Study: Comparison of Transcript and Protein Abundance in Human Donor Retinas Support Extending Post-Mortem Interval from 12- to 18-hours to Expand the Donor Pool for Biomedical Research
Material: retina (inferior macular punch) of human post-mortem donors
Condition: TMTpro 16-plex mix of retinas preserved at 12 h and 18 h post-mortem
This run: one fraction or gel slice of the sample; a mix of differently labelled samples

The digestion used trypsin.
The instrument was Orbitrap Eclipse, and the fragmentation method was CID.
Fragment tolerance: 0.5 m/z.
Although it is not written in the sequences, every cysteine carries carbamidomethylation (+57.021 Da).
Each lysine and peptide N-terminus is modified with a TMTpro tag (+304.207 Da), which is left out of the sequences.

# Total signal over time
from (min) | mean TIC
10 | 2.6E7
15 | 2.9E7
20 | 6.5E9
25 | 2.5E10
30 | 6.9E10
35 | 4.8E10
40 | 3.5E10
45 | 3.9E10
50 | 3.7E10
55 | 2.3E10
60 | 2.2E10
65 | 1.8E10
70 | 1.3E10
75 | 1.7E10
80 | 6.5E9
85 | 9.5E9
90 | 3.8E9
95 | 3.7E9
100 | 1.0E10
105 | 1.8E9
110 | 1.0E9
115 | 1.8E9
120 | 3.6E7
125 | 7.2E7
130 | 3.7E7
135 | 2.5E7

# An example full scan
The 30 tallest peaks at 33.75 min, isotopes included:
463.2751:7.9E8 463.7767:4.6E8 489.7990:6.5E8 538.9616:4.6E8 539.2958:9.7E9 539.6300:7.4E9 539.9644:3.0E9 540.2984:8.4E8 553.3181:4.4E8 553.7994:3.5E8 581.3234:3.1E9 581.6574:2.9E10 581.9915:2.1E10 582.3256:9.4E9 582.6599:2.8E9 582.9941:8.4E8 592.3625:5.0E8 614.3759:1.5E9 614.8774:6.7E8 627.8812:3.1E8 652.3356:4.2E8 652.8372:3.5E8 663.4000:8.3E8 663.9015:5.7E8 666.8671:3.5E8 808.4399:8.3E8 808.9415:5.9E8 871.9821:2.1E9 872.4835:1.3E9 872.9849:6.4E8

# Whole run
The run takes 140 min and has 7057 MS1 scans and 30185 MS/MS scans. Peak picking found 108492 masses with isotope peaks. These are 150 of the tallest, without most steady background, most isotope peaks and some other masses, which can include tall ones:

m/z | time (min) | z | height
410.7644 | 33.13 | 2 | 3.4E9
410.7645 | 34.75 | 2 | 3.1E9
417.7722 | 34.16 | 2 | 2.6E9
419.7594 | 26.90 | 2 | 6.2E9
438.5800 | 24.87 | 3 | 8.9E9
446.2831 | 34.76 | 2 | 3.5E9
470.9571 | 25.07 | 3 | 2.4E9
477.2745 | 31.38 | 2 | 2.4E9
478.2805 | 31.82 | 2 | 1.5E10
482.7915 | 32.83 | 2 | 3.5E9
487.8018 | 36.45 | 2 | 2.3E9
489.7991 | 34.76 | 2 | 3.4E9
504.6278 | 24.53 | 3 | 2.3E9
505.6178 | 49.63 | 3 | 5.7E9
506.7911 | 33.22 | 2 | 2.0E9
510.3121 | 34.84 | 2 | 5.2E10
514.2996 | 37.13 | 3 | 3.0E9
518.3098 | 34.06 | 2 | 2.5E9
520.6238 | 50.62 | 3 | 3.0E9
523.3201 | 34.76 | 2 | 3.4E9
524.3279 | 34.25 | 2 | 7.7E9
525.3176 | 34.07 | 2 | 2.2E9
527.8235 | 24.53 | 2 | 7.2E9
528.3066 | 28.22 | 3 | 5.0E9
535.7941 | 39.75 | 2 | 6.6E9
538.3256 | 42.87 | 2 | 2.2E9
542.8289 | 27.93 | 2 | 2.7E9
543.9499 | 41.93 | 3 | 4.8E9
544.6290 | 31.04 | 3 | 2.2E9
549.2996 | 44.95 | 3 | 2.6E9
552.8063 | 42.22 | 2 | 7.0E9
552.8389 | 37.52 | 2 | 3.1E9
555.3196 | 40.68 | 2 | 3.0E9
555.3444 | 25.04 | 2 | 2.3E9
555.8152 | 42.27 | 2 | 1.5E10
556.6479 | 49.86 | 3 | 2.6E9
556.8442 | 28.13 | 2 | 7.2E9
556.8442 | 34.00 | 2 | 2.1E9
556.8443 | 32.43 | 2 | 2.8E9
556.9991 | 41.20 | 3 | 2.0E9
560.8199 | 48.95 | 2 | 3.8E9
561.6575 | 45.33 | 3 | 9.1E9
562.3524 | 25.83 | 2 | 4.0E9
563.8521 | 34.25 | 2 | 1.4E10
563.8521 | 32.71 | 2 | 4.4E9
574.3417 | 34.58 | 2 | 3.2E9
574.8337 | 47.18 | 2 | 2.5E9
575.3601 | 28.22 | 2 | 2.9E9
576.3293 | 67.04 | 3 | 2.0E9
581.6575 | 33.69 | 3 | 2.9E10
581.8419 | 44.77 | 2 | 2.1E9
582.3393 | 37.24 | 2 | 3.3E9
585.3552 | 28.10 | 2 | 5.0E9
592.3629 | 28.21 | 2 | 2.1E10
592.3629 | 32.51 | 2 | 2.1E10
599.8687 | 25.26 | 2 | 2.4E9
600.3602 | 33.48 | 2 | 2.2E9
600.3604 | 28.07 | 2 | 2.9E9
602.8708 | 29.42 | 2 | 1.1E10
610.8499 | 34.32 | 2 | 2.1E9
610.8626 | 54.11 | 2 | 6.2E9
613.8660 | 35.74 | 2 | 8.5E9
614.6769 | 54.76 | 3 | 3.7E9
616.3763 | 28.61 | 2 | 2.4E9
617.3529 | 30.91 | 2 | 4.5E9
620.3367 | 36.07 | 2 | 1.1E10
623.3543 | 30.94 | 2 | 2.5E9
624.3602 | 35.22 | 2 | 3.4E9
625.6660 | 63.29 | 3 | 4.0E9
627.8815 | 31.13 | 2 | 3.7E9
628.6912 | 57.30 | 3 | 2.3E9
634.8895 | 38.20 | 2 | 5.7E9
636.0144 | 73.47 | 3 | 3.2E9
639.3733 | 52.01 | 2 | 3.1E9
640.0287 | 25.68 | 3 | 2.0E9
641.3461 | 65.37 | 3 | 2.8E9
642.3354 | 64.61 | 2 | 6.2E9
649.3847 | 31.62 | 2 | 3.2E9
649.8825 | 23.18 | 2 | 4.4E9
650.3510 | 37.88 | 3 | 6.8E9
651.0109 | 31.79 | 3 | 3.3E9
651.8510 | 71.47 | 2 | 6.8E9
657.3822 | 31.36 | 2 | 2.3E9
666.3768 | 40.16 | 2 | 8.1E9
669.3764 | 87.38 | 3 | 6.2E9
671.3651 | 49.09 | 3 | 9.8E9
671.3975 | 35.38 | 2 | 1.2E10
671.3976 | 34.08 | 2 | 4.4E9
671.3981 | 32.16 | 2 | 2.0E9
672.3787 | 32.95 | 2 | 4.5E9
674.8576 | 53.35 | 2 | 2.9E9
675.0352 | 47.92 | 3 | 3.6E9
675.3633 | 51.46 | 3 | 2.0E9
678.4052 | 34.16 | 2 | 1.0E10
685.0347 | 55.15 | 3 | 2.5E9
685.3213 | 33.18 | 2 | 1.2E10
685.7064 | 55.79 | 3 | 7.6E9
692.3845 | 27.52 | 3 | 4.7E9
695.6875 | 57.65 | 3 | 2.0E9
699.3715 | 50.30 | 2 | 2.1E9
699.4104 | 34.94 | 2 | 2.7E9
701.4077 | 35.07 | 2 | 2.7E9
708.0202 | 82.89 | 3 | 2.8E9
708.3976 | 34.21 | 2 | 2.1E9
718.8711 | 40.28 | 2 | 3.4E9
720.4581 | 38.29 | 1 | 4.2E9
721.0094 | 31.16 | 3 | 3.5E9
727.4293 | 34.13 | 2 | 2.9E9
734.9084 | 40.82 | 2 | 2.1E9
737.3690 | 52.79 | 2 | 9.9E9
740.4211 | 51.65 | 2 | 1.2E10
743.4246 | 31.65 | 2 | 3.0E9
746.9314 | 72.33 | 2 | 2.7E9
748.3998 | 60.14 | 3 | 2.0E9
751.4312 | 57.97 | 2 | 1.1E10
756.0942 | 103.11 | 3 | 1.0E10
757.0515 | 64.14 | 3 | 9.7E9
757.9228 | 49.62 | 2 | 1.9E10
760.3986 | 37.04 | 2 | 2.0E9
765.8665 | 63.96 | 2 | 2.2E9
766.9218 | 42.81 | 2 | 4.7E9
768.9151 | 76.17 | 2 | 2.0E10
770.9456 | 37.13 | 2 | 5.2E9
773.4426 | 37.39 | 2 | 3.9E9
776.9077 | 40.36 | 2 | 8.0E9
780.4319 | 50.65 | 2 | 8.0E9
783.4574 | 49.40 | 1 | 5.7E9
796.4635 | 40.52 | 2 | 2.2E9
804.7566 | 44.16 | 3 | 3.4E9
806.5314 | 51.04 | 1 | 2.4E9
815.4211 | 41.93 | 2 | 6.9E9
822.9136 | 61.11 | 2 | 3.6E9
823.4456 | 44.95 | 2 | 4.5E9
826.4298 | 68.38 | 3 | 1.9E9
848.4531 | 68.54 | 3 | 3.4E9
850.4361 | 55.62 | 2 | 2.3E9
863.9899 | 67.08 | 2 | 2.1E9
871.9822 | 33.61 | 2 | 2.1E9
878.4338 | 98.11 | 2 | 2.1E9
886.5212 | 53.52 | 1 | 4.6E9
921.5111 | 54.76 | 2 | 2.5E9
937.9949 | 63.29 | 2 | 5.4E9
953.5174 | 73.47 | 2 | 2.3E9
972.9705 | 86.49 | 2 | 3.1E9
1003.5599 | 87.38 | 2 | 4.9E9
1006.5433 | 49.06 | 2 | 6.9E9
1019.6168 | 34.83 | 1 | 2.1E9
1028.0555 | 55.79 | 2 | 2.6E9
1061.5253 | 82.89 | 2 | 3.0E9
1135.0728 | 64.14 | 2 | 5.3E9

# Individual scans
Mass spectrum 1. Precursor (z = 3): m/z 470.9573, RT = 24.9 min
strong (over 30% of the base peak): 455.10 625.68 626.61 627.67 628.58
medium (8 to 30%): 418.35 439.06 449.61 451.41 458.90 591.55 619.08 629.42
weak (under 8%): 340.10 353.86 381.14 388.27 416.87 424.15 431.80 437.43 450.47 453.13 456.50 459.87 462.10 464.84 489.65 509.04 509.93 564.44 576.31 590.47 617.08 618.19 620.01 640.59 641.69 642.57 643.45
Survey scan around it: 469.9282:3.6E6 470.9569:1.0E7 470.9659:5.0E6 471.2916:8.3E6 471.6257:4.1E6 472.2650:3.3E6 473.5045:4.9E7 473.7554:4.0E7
Best match: ERDAALK 85%
Source protein: Nuclear mitotic apparatus protein 1 (NUMA1, Q14980) (or a close relative)
Labelled peaks: {"y1": 451.41, "y2": 564.44, "b2": 590.47}

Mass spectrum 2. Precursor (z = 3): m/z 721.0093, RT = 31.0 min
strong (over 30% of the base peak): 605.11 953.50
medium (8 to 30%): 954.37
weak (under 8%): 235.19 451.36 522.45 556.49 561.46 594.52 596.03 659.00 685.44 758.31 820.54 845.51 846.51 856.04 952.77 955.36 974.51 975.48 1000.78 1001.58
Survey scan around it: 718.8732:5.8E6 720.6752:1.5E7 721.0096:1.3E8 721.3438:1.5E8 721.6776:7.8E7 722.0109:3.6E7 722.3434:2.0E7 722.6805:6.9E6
Best match: CCAAADPHECYAK 99%
Source protein: Albumin (ALB, P02768)
Labelled peaks: {"y1": 451.36, "y2": 522.45, "y6(2+)": 556.49, "y7-18(2+)": 596.03, "y7(2+)": 605.11, "b9(2+)": 659.00, "y3": 685.44, "y4": 845.51, "y4 13C": 846.51, "b6": 953.50, "b6 13C": 954.37, "y5": 974.51, "y5 13C": 975.48}

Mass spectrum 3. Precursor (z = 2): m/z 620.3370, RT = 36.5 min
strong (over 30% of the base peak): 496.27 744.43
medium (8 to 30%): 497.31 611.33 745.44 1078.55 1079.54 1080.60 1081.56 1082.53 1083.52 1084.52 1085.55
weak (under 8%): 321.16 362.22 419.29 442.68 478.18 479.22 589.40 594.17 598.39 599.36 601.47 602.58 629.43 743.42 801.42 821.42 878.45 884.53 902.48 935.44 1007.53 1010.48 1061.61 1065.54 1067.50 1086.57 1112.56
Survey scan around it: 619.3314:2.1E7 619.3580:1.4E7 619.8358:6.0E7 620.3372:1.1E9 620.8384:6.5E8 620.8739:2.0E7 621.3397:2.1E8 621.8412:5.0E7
Best match: GGPLDGTYR 99%
Source protein: Carbonic anhydrase 2 (CA2, P00918)
Labelled peaks: {"y2-17": 321.16, "b1": 362.22, "b2": 419.29, "y4-18": 478.18, "y4-17": 479.22, "y4": 496.27, "y4 13C": 497.31, "a4": 601.47, "b4": 629.43, "b5": 744.43, "b5 13C": 745.44, "b6": 801.42, "y7": 821.42, "y8": 878.45, "b7-18": 884.53, "b7": 902.48, "b8": 1065.54}

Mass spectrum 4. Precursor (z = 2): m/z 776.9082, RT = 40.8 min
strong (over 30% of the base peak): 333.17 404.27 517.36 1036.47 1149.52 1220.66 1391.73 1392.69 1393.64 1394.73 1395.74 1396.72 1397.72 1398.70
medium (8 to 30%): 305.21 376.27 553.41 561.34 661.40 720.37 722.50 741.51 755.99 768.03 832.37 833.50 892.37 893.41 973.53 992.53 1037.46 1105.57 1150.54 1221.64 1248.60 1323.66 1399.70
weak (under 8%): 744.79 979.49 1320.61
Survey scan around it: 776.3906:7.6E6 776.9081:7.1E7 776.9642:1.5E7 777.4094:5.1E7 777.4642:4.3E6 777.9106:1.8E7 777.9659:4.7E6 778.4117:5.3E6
Best match: VIGSGCNLDSAR 99%
Source protein: L-lactate dehydrogenase A chain (LDHA, P00338) (or a close relative)
Labelled peaks: {"y3": 333.17, "a1": 376.27, "b1": 404.27, "b2": 517.36, "y5": 561.34, "b4": 661.40, "precursor-18(2+)": 768.03, "y8": 892.37, "y8 13C": 893.41, "y9": 979.49, "b7": 992.53, "y10": 1036.47, "y10 13C": 1037.46, "b8": 1105.57, "y11": 1149.52, "y11 13C": 1150.54, "b9": 1220.66, "b9 13C": 1221.64}

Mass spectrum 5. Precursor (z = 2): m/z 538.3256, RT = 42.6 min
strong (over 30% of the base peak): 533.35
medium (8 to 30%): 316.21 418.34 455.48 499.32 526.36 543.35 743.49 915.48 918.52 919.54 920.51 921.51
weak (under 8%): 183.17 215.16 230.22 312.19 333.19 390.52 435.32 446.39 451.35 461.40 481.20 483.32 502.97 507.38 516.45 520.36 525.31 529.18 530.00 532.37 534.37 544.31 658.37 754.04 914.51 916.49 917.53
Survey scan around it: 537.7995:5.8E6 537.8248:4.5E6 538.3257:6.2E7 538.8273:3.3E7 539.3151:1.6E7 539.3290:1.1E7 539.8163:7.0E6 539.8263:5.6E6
Best match: LDPITGR 99%
Source protein: Heterogeneous nuclear ribonucleoprotein D0 (HNRNPD, Q14103)
Labelled peaks: {"y2-17": 215.16, "y3-17": 316.21, "y3": 333.19, "b1": 418.34, "y4": 446.39, "y5-18": 525.31, "y5-17": 526.36, "b2": 533.35, "b2 13C": 534.37, "y5": 543.35, "y5 13C": 544.31, "y6": 658.37, "b4": 743.49}

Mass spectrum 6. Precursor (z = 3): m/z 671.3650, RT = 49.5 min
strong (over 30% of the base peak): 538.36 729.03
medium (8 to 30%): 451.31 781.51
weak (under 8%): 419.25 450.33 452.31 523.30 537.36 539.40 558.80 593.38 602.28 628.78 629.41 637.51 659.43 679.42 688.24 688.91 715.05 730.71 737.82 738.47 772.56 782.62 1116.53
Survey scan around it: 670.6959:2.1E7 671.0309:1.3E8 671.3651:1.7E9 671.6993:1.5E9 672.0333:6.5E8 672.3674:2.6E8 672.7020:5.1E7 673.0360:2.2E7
Best match: NPLGDDEASATVSK 99%
Source protein: Rhodopsin (RHO, P08100)
Labelled peaks: {"b1": 419.25, "y1": 451.31, "y1 13C": 452.31, "y2": 538.36, "y2 13C": 539.40, "b8(2+)": 558.80, "b9-18(2+)": 593.38, "b10-18(2+)": 628.78, "b3": 629.41, "y3": 637.51, "b11-18(2+)": 679.42, "b11(2+)": 688.24, "b12-18(2+)": 729.03, "b12(2+)": 737.82, "y4": 738.47, "b13-18(2+)": 772.56, "b13(2+)": 781.51, "b8": 1116.53}

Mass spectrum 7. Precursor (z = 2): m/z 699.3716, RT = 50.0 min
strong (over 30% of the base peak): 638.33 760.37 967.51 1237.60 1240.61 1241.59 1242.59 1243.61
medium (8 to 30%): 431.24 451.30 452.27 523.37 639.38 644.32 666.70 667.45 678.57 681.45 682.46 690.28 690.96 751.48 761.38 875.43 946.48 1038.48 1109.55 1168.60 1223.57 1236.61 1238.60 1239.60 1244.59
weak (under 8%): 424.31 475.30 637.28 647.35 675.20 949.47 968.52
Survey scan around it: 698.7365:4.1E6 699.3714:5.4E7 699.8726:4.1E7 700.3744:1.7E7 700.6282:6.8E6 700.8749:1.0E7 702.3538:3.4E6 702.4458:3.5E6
Best match: FADLSEAANR 99%
Source protein: Vimentin (VIM, P08670)
Labelled peaks: {"a1": 424.31, "y4": 431.24, "b1": 452.27, "b2": 523.37, "b3": 638.33, "b3 13C": 639.38, "y6": 647.35, "precursor-18(2+)": 690.28, "b4": 751.48, "y7": 760.37, "y7 13C": 761.38, "y8": 875.43, "y9": 946.48, "b6-18": 949.47, "b6": 967.51, "b6 13C": 968.52, "b7": 1038.48, "b8": 1109.55, "b9": 1223.57}

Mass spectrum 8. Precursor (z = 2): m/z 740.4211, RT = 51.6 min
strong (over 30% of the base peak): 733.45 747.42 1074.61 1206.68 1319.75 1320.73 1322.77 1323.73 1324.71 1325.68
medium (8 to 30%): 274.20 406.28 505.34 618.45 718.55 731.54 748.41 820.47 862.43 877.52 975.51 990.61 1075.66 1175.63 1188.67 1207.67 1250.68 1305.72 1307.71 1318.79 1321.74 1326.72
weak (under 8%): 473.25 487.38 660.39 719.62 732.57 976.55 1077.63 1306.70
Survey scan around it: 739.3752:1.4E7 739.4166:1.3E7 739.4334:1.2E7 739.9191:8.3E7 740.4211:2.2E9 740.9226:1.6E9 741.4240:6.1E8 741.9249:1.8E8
Best match: TVLDSGISEVR 99%
Source protein: Alpha-crystallin A chain (CRYAA, P02489)
Labelled peaks: {"y2": 274.20, "b1": 406.28, "y4-17": 473.25, "b2-18": 487.38, "b2": 505.34, "b3": 618.45, "y6": 660.39, "precursor-18(2+)": 731.54, "b4": 733.45, "y7": 747.42, "y7 13C": 748.41, "b5": 820.47, "y8": 862.43, "b6": 877.52, "y9": 975.51, "y9 13C": 976.55, "b7": 990.61, "y10": 1074.61, "y10 13C": 1075.66, "b8": 1077.63, "b9-18": 1188.67, "b9": 1206.68, "b9 13C": 1207.67, "b10": 1305.72, "b10 13C": 1306.70}

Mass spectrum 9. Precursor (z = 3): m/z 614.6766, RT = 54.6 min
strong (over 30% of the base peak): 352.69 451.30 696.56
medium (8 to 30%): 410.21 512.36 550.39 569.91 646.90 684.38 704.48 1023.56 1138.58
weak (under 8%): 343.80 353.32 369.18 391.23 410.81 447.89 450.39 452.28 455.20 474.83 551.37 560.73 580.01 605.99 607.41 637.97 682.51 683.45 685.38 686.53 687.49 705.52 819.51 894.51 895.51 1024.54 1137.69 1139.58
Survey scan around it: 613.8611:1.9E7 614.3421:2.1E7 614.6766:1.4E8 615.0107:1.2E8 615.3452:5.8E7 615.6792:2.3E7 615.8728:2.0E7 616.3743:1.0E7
Best match: SYEPLEDPGVK 99%
Source protein: Transaldolase (TALDO1, P37837)
Labelled peaks: {"y4(2+)": 352.69, "y5(2+)": 410.21, "b5(2+)": 447.89, "y1": 451.30, "y1 13C": 452.28, "y6(2+)": 474.83, "b6(2+)": 512.36, "y2": 550.39, "y2 13C": 551.37, "b7(2+)": 569.91, "y8(2+)": 580.01, "y3": 607.41, "b9-18(2+)": 637.97, "b9(2+)": 646.90, "b3": 684.38, "b3 13C": 685.38, "b10(2+)": 696.56, "y4": 704.48, "y4 13C": 705.52, "y5": 819.51, "b5": 894.51, "b5 13C": 895.51, "b6": 1023.56, "b6 13C": 1024.54, "b7": 1138.58, "b7 13C": 1139.58}

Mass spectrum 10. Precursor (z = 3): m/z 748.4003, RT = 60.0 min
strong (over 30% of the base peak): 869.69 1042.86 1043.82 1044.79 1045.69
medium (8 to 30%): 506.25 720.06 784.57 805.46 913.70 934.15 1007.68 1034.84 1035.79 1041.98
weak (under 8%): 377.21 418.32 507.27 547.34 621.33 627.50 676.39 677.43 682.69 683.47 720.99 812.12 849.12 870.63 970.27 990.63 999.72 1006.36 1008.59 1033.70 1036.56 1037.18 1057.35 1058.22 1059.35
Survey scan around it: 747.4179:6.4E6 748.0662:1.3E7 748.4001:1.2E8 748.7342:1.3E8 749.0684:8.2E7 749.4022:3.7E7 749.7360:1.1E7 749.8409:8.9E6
Best match: LEEEGQSLKDEMAR 99%
Source protein: Glial fibrillary acidic protein (GFAP, P14136)
Labelled peaks: {"y3": 377.21, "b1": 418.32, "y4": 506.25, "y4 13C": 507.27, "b2": 547.34, "y5": 621.33, "y8(2+)": 627.50, "b3": 676.39, "b3 13C": 677.43, "y10(2+)": 720.06, "y11(2+)": 784.57, "b4": 805.46, "b9(2+)": 812.12, "y12(2+)": 849.12, "b10(2+)": 869.69, "y13(2+)": 913.70, "b11(2+)": 934.15, "b12(2+)": 999.72, "b13(2+)": 1034.84}

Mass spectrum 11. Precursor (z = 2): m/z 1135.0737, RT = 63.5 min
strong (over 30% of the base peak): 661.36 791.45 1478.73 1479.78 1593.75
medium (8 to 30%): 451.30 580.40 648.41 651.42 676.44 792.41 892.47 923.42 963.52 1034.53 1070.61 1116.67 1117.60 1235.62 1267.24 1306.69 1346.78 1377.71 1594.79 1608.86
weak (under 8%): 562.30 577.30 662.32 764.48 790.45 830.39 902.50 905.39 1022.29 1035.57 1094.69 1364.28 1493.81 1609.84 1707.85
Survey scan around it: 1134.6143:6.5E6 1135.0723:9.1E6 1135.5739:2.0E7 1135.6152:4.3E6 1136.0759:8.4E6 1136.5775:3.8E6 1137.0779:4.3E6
Best match: GTGGVDTAAVGGVFDVSNADR 99%
Source protein: Creatine kinase B-type (CKB, P12277)
Labelled peaks: {"y5": 562.30, "b4": 577.30, "a5": 648.41, "y6": 661.36, "y6 13C": 662.32, "b5": 676.44, "b6": 791.45, "b6 13C": 792.41, "b7": 892.47, "y8-18": 905.39, "y8": 923.42, "b8": 963.52, "b9": 1034.53, "b9 13C": 1035.57, "y12": 1235.62, "y13": 1306.69, "b13": 1346.78, "y14": 1377.71, "y15": 1478.73, "y15 13C": 1479.78, "b14": 1493.81, "y16": 1593.75, "y16 13C": 1594.79, "b15": 1608.86, "b15 13C": 1609.84, "b16": 1707.85}

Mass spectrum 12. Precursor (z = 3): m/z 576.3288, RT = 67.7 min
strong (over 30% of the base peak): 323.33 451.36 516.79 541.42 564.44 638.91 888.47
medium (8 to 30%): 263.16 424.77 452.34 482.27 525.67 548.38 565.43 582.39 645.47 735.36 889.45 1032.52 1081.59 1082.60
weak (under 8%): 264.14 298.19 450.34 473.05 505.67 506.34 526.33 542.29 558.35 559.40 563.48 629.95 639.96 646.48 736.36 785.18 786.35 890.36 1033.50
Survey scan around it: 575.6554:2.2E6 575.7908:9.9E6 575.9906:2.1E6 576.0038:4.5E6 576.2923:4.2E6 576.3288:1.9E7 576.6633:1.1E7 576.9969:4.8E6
Best match: GDEELDSLIK 90%
Source protein: Histone H2A.Z (H2AZ1, P0C0S5) (or a close relative)
Labelled peaks: {"b5(2+)": 424.77, "y1": 451.36, "y1 13C": 452.34, "b6(2+)": 482.27, "b7-18(2+)": 516.79, "b7(2+)": 525.67, "y2": 564.44, "y2 13C": 565.43, "b8(2+)": 582.39, "b9-18(2+)": 629.95, "b9(2+)": 638.91, "b4": 735.36, "b4 13C": 736.36, "b7-18": 1032.52, "b7-18 13C": 1033.50}

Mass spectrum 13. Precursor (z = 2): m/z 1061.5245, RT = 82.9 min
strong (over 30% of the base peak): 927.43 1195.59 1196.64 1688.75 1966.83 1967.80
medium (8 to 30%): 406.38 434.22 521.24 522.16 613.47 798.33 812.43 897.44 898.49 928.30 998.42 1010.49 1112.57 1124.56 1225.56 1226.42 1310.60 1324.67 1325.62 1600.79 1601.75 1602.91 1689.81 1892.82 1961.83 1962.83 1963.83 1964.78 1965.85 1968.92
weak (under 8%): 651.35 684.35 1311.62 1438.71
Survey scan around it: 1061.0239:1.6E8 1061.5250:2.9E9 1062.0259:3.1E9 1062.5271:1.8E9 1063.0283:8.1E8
Best match: ESYQDANLVFEEFAR 99%
Source protein: S-arrestin (SAG, P10523)
Labelled peaks: {"a1": 406.38, "b1": 434.22, "b2": 521.24, "y4": 522.16, "y5": 651.35, "b3": 684.35, "y6": 798.33, "b4": 812.43, "y7": 897.44, "y7 13C": 898.49, "b5": 927.43, "b5 13C": 928.30, "b6": 998.42, "y8": 1010.49, "b7": 1112.57, "y9": 1124.56, "y10": 1195.59, "y10 13C": 1196.64, "b8": 1225.56, "b8 13C": 1226.42, "y11": 1310.60, "y11 13C": 1311.62, "b9": 1324.67, "b9 13C": 1325.62, "y12": 1438.71, "b11": 1600.79, "y13": 1601.75, "y13 13C": 1602.91, "y14": 1688.75, "y14 13C": 1689.81}

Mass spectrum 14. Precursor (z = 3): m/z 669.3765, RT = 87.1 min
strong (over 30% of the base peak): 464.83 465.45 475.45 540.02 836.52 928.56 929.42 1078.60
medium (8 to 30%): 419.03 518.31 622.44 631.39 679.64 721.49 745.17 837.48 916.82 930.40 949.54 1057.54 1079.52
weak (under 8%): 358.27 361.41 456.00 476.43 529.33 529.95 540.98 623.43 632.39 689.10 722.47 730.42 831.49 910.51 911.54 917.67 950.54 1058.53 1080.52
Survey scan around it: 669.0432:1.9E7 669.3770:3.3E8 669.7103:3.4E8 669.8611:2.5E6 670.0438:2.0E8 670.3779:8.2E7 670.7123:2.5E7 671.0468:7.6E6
Best match: AVFVDLEPTVIDEVR 99%
Source protein: Tubulin alpha-1A chain (TUBA1A, Q71U36) (or a close relative)
Labelled peaks: {"b5(2+)": 419.03, "y8(2+)": 464.83, "b2": 475.45, "b2 13C": 476.43, "y4": 518.31, "y9(2+)": 529.33, "b7(2+)": 540.02, "b3": 622.44, "b3 13C": 623.43, "y5": 631.39, "y5 13C": 632.39, "b10-18(2+)": 679.64, "b4": 721.49, "b4 13C": 722.47, "y6": 730.42, "b11(2+)": 745.17, "y7": 831.49, "b5": 836.52, "b5 13C": 837.48, "y8-18": 910.51, "b14(2+)": 916.82, "y8": 928.56, "y8 13C": 929.42, "b6": 949.54, "b6 13C": 950.54, "y9": 1057.54, "y9 13C": 1058.53, "b7": 1078.60, "b7 13C": 1079.52}

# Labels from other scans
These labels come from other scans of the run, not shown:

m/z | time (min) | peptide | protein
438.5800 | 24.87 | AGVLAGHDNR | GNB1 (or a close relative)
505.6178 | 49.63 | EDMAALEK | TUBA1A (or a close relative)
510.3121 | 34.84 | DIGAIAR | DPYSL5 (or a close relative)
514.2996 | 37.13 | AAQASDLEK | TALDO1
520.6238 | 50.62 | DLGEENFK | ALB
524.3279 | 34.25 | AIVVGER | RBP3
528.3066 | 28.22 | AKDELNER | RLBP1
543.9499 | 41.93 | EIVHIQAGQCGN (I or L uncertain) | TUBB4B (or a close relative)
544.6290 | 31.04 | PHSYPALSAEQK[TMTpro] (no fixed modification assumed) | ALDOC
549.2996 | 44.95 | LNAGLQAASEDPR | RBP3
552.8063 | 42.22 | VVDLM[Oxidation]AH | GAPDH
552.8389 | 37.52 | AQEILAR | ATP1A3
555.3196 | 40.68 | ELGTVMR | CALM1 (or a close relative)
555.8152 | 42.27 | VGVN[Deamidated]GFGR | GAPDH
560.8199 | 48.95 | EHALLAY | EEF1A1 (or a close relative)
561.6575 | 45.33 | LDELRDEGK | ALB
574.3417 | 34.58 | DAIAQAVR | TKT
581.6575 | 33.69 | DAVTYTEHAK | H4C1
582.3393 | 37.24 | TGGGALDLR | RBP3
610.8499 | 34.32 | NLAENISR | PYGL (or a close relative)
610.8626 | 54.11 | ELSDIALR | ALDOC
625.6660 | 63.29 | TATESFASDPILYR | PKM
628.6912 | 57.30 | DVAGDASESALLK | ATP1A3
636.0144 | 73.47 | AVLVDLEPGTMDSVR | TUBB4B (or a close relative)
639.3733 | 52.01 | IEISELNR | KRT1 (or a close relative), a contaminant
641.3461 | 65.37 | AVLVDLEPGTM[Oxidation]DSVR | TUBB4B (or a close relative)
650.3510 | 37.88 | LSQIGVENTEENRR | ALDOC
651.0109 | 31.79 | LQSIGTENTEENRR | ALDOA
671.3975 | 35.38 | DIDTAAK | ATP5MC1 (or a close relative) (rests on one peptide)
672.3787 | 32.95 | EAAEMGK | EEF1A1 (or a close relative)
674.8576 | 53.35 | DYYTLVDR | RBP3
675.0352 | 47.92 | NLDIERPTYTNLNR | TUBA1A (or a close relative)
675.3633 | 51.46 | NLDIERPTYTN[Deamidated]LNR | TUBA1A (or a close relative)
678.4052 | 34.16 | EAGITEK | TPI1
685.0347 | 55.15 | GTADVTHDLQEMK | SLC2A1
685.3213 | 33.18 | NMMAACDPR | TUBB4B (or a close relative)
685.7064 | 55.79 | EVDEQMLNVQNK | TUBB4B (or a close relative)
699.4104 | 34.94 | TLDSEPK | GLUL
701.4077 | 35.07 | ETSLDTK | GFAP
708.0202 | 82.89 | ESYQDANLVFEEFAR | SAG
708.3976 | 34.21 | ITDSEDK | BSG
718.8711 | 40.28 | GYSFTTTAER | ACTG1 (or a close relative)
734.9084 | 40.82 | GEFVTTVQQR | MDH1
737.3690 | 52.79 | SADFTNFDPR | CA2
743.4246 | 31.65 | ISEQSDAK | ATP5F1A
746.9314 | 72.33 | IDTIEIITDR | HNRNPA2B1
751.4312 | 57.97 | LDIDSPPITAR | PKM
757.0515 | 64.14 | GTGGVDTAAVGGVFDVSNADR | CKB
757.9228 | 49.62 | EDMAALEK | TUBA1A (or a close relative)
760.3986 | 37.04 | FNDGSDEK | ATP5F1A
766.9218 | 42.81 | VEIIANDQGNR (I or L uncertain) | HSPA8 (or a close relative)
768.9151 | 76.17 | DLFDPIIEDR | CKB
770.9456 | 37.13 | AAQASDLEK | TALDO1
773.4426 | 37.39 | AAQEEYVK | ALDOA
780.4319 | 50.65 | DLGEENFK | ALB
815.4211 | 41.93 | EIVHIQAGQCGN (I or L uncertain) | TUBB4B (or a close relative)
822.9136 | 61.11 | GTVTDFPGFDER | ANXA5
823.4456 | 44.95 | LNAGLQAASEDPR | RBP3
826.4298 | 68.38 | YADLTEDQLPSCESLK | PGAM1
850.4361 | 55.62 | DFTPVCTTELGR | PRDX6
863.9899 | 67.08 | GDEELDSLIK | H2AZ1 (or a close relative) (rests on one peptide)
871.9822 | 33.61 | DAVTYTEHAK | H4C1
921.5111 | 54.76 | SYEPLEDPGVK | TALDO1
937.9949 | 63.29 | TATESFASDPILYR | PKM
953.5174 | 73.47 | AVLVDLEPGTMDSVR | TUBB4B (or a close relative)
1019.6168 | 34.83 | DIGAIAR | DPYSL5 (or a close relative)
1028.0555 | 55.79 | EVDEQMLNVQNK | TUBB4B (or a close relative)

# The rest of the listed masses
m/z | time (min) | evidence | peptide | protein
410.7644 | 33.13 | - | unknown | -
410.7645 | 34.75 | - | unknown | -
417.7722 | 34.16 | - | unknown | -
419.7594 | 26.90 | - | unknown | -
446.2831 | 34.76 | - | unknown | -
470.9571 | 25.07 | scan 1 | ERDAALK | NUMA1 (or a close relative)
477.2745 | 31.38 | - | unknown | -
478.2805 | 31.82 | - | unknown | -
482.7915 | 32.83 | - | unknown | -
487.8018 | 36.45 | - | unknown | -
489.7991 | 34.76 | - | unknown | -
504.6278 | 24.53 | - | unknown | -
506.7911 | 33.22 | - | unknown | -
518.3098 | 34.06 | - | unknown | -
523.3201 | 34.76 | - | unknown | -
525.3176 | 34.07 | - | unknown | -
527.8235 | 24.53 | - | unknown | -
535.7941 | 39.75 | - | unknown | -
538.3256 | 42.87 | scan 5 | LDPITGR | HNRNPD
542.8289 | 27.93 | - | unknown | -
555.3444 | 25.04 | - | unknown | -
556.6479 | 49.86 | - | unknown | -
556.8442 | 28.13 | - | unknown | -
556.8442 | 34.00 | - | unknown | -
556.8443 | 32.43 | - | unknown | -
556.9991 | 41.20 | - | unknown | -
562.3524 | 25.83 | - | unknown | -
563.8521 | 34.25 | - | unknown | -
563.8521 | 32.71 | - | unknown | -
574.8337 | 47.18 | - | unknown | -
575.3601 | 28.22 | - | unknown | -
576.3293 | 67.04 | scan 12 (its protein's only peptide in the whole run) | GDEELDSLIK | H2AZ1 (or a close relative) (rests on one peptide)
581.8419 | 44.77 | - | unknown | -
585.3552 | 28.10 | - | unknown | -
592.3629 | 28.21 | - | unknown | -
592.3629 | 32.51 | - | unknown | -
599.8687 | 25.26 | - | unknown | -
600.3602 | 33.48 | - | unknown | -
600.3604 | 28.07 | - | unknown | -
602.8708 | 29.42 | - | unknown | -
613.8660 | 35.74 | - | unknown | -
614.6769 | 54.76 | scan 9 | SYEPLEDPGVK | TALDO1
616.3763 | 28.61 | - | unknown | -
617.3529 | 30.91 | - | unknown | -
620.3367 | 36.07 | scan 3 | GGPLDGTYR | CA2
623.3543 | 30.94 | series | likely a PEG-type polymer or detergent, one of a series 44.026 Da apart in neutral mass | -
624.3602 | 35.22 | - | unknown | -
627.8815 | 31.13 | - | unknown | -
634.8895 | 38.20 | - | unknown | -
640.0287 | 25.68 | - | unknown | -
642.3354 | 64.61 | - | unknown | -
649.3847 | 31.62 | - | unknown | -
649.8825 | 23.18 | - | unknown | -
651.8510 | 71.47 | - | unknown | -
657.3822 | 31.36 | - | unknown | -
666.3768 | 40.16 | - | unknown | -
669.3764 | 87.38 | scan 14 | AVFVDLEPTVIDEVR | TUBA1A (or a close relative)
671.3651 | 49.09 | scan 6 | NPLGDDEASATVSK | RHO
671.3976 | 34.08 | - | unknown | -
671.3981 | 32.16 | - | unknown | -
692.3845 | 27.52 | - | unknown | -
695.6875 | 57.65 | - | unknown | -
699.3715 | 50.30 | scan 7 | FADLSEAANR | VIM
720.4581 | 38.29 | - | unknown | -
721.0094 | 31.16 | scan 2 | CCAAADPHECYAK | ALB
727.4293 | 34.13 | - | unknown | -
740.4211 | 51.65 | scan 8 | TVLDSGISEVR | CRYAA
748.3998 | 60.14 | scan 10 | LEEEGQSLKDEMAR | GFAP
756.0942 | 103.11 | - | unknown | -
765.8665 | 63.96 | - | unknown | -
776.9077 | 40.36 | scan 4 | VIGSGCNLDSAR | LDHA (or a close relative)
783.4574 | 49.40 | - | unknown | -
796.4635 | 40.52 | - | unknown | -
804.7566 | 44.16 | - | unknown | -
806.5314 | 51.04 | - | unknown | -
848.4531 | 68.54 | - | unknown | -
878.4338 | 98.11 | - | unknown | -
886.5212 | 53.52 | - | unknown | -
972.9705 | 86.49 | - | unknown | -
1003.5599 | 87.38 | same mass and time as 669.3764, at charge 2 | AVFVDLEPTVIDEVR | TUBA1A (or a close relative)
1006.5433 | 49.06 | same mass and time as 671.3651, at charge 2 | NPLGDDEASATVSK | RHO
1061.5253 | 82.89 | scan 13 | ESYQDANLVFEEFAR | SAG
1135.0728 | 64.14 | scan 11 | GTGGVDTAAVGGVFDVSNADR | CKB

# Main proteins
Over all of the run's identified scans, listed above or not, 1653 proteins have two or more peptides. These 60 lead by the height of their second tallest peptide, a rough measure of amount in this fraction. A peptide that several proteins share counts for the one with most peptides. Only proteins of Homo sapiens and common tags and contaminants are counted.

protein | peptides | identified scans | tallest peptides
Pyruvate kinase PKM (PKM, P14618) | 22 | 59 | 1.1E10 1.0E10 5.4E9
Carbonic anhydrase 2 (CA2, P00918) | 9 | 20 | 1.1E10 9.9E9 1.0E9
Creatine kinase B-type (CKB, P12277) | 17 | 108 | 2.0E10 9.7E9 6.9E8
Alpha-crystallin A chain (CRYAA, P02489) | 6 | 14 | 1.2E10 9.7E9 1.2E9
Albumin (ALB, P02768) | 9 | 29 | 9.1E9 8.0E9 3.5E9
Glyceraldehyde-3-phosphate dehydrogenase (GAPDH, P04406) | 6 | 9 | 1.5E10 7.0E9 2.2E8
Tubulin beta-4B chain (TUBB4B, P68371) | 25 | 123 | 1.2E10 6.9E9 3.2E9
Histone H4 (H4C1, P62805) | 4 | 18 | 2.9E10 6.8E9 3.3E8
Tubulin alpha-1A chain (TUBA1A, Q71U36) (or a close relative) | 19 | 95 | 1.9E10 6.2E9 3.6E9
Fructose-bisphosphate aldolase C (ALDOC, P09972) | 14 | 22 | 6.8E9 6.2E9 2.2E9
Retinol-binding protein 3 (RBP3, P10745) | 26 | 30 | 7.7E9 4.5E9 3.3E9
Elongation factor 1-alpha 1 (EEF1A1, P68104) (or a close relative) | 4 | 11 | 4.5E9 3.8E9 1.5E8
Transaldolase (TALDO1, P37837) | 4 | 10 | 5.2E9 3.7E9 4.4E7
Fructose-bisphosphate aldolase A (ALDOA, P04075) | 10 | 14 | 3.9E9 3.3E9 5.9E8
ATP synthase F(1) complex subunit alpha, mitochondrial (ATP5F1A, P25705) | 11 | 31 | 4.8E9 3.0E9 2.0E9
Heat shock cognate 71 kDa protein (HSPA8, P11142) | 10 | 13 | 4.7E9 2.5E9 2.5E8
Sodium/potassium-transporting ATPase subunit alpha-3 (ATP1A3, P13637) | 12 | 20 | 3.1E9 2.3E9 1.9E9
L-lactate dehydrogenase A chain (LDHA, P00338) | 4 | 13 | 8.0E9 2.3E9 3.8E8
Glial fibrillary acidic protein (GFAP, P14136) | 8 | 9 | 2.7E9 2.0E9 6.8E8
S-arrestin (SAG, P10523) | 12 | 31 | 3.0E9 1.7E9 1.3E9
Keratin, type II cytoskeletal 1 (KRT1, P04264), a common contaminant | 9 | 12 | 3.1E9 1.7E9 1.5E9
Basigin (BSG, P35613) | 8 | 20 | 2.1E9 1.4E9 3.1E8
Calmodulin-1 (CALM1, P0DP23) | 6 | 16 | 3.0E9 1.4E9 1.5E8
Heat shock protein HSP 90-beta (HSP90AB1, P08238) | 7 | 12 | 3.8E9 1.4E9 1.2E9
Stress-70 protein, mitochondrial (HSPA9, P38646) | 13 | 15 | 1.4E9 1.3E9 8.0E8
Phosphoglycerate mutase 1 (PGAM1, P18669) | 6 | 8 | 1.9E9 1.3E9 1.6E8
Isoform 2 of Core histone macro-H2A.1 (MACROH2A1, O75367-1) | 2 | 3 | 1.4E9 1.3E9
Non-selective voltage-gated ion channel VDAC1 (VDAC1, P21796) | 7 | 73 | 1.3E9 1.2E9 1.1E9
Band 4.1-like protein 2 (EPB41L2, O43491) | 14 | 21 | 1.4E9 1.2E9 7.7E8
Histone H1.0 (H1-0, P07305) | 3 | 4 | 1.8E9 1.2E9 3.8E7
Vimentin (VIM, P08670) | 11 | 14 | 2.1E9 1.1E9 4.0E8
Annexin A5 (ANXA5, P08758) | 8 | 10 | 3.6E9 1.0E9 1.2E7
Calreticulin (CALR, P27797) | 4 | 6 | 1.4E9 9.6E8 6.9E8
Hexokinase-1 (HK1, P19367) | 15 | 39 | 1.1E9 9.2E8 6.7E8
Clathrin heavy chain 1 (CLTC, Q00610) | 17 | 30 | 1.1E9 9.1E8 5.8E8
Malate dehydrogenase, cytoplasmic (MDH1, P40925) | 3 | 3 | 2.1E9 9.0E8 4.7E6
Heterogeneous nuclear ribonucleoproteins A2/B1 (HNRNPA2B1, P22626) | 11 | 27 | 2.7E9 8.3E8 4.8E8
Spectrin beta chain, non-erythrocytic 1 (SPTBN1, Q01082) | 27 | 35 | 8.9E8 8.2E8 7.0E8
Neutral alpha-glucosidase AB (GANAB, Q14697) | 10 | 12 | 8.8E8 8.1E8 4.7E8
Fascin (FSCN1, Q16658) | 4 | 5 | 7.9E8 7.9E8 2.0E8
Guanine nucleotide-binding protein G(t) subunit alpha-1 (GNAT1, P11488) | 13 | 14 | 1.1E9 7.7E8 7.3E8
Hemoglobin subunit beta (HBB, P68871) | 5 | 10 | 1.6E9 7.5E8 4.8E8
Glutamate dehydrogenase 1, mitochondrial (GLUD1, P00367) | 10 | 14 | 8.2E8 7.1E8 5.8E8
Serotransferrin (TF, P02787) | 5 | 14 | 8.5E8 7.0E8 2.4E8
Retinaldehyde-binding protein 1 (RLBP1, P12271) | 8 | 62 | 5.0E9 6.9E8 2.1E8
Glutamine synthetase (GLUL, P15104) | 9 | 12 | 2.7E9 6.8E8 2.3E8
Guanine nucleotide-binding protein G(o) subunit alpha (GNAO1, P09471) | 8 | 16 | 7.4E8 6.7E8 6.3E8
Vesicle-fusing ATPase (NSF, P46459) | 9 | 11 | 1.1E9 6.5E8 6.1E8
4-trimethylaminobutyraldehyde dehydrogenase (ALDH9A1, P49189) | 3 | 3 | 1.6E9 6.4E8 4.3E8
Spectrin alpha chain, non-erythrocytic 1 (SPTAN1, Q13813) | 40 | 68 | 6.3E8 6.1E8 5.8E8
Microtubule-associated protein 1B (MAP1B, P46821) | 32 | 56 | 8.0E8 6.1E8 4.3E8
Keratin, type I cytoskeletal 10 (KRT10, P13645), a common contaminant | 11 | 15 | 1.0E9 6.1E8 2.8E8
Dihydropyrimidinase-related protein 5 (DPYSL5, Q9BPU6) | 7 | 12 | 5.2E10 6.0E8 1.4E8
Guanine nucleotide-binding protein G(I)/G(S)/G(T) subunit beta-1 (GNB1, P62873) | 7 | 11 | 8.9E9 6.0E8 1.6E8
Phosphopentomutase (PGM2, Q96G03) | 5 | 7 | 1.6E9 6.0E8 3.6E8
Annexin A6 (ANXA6, P08133) | 10 | 11 | 7.9E8 5.9E8 5.6E8
MICOS complex subunit MIC60 (IMMT, Q16891) | 7 | 7 | 6.9E8 5.9E8 2.4E8
Septin-7 (SEPTIN7, Q16181) | 6 | 7 | 7.3E8 5.8E8 5.7E8
Alpha-internexin (INA, Q16352) | 10 | 13 | 8.9E8 5.5E8 4.5E8
Aryl-hydrocarbon-interacting protein-like 1 (AIPL1, Q9NZN9) | 7 | 8 | 1.0E9 5.5E8 1.8E8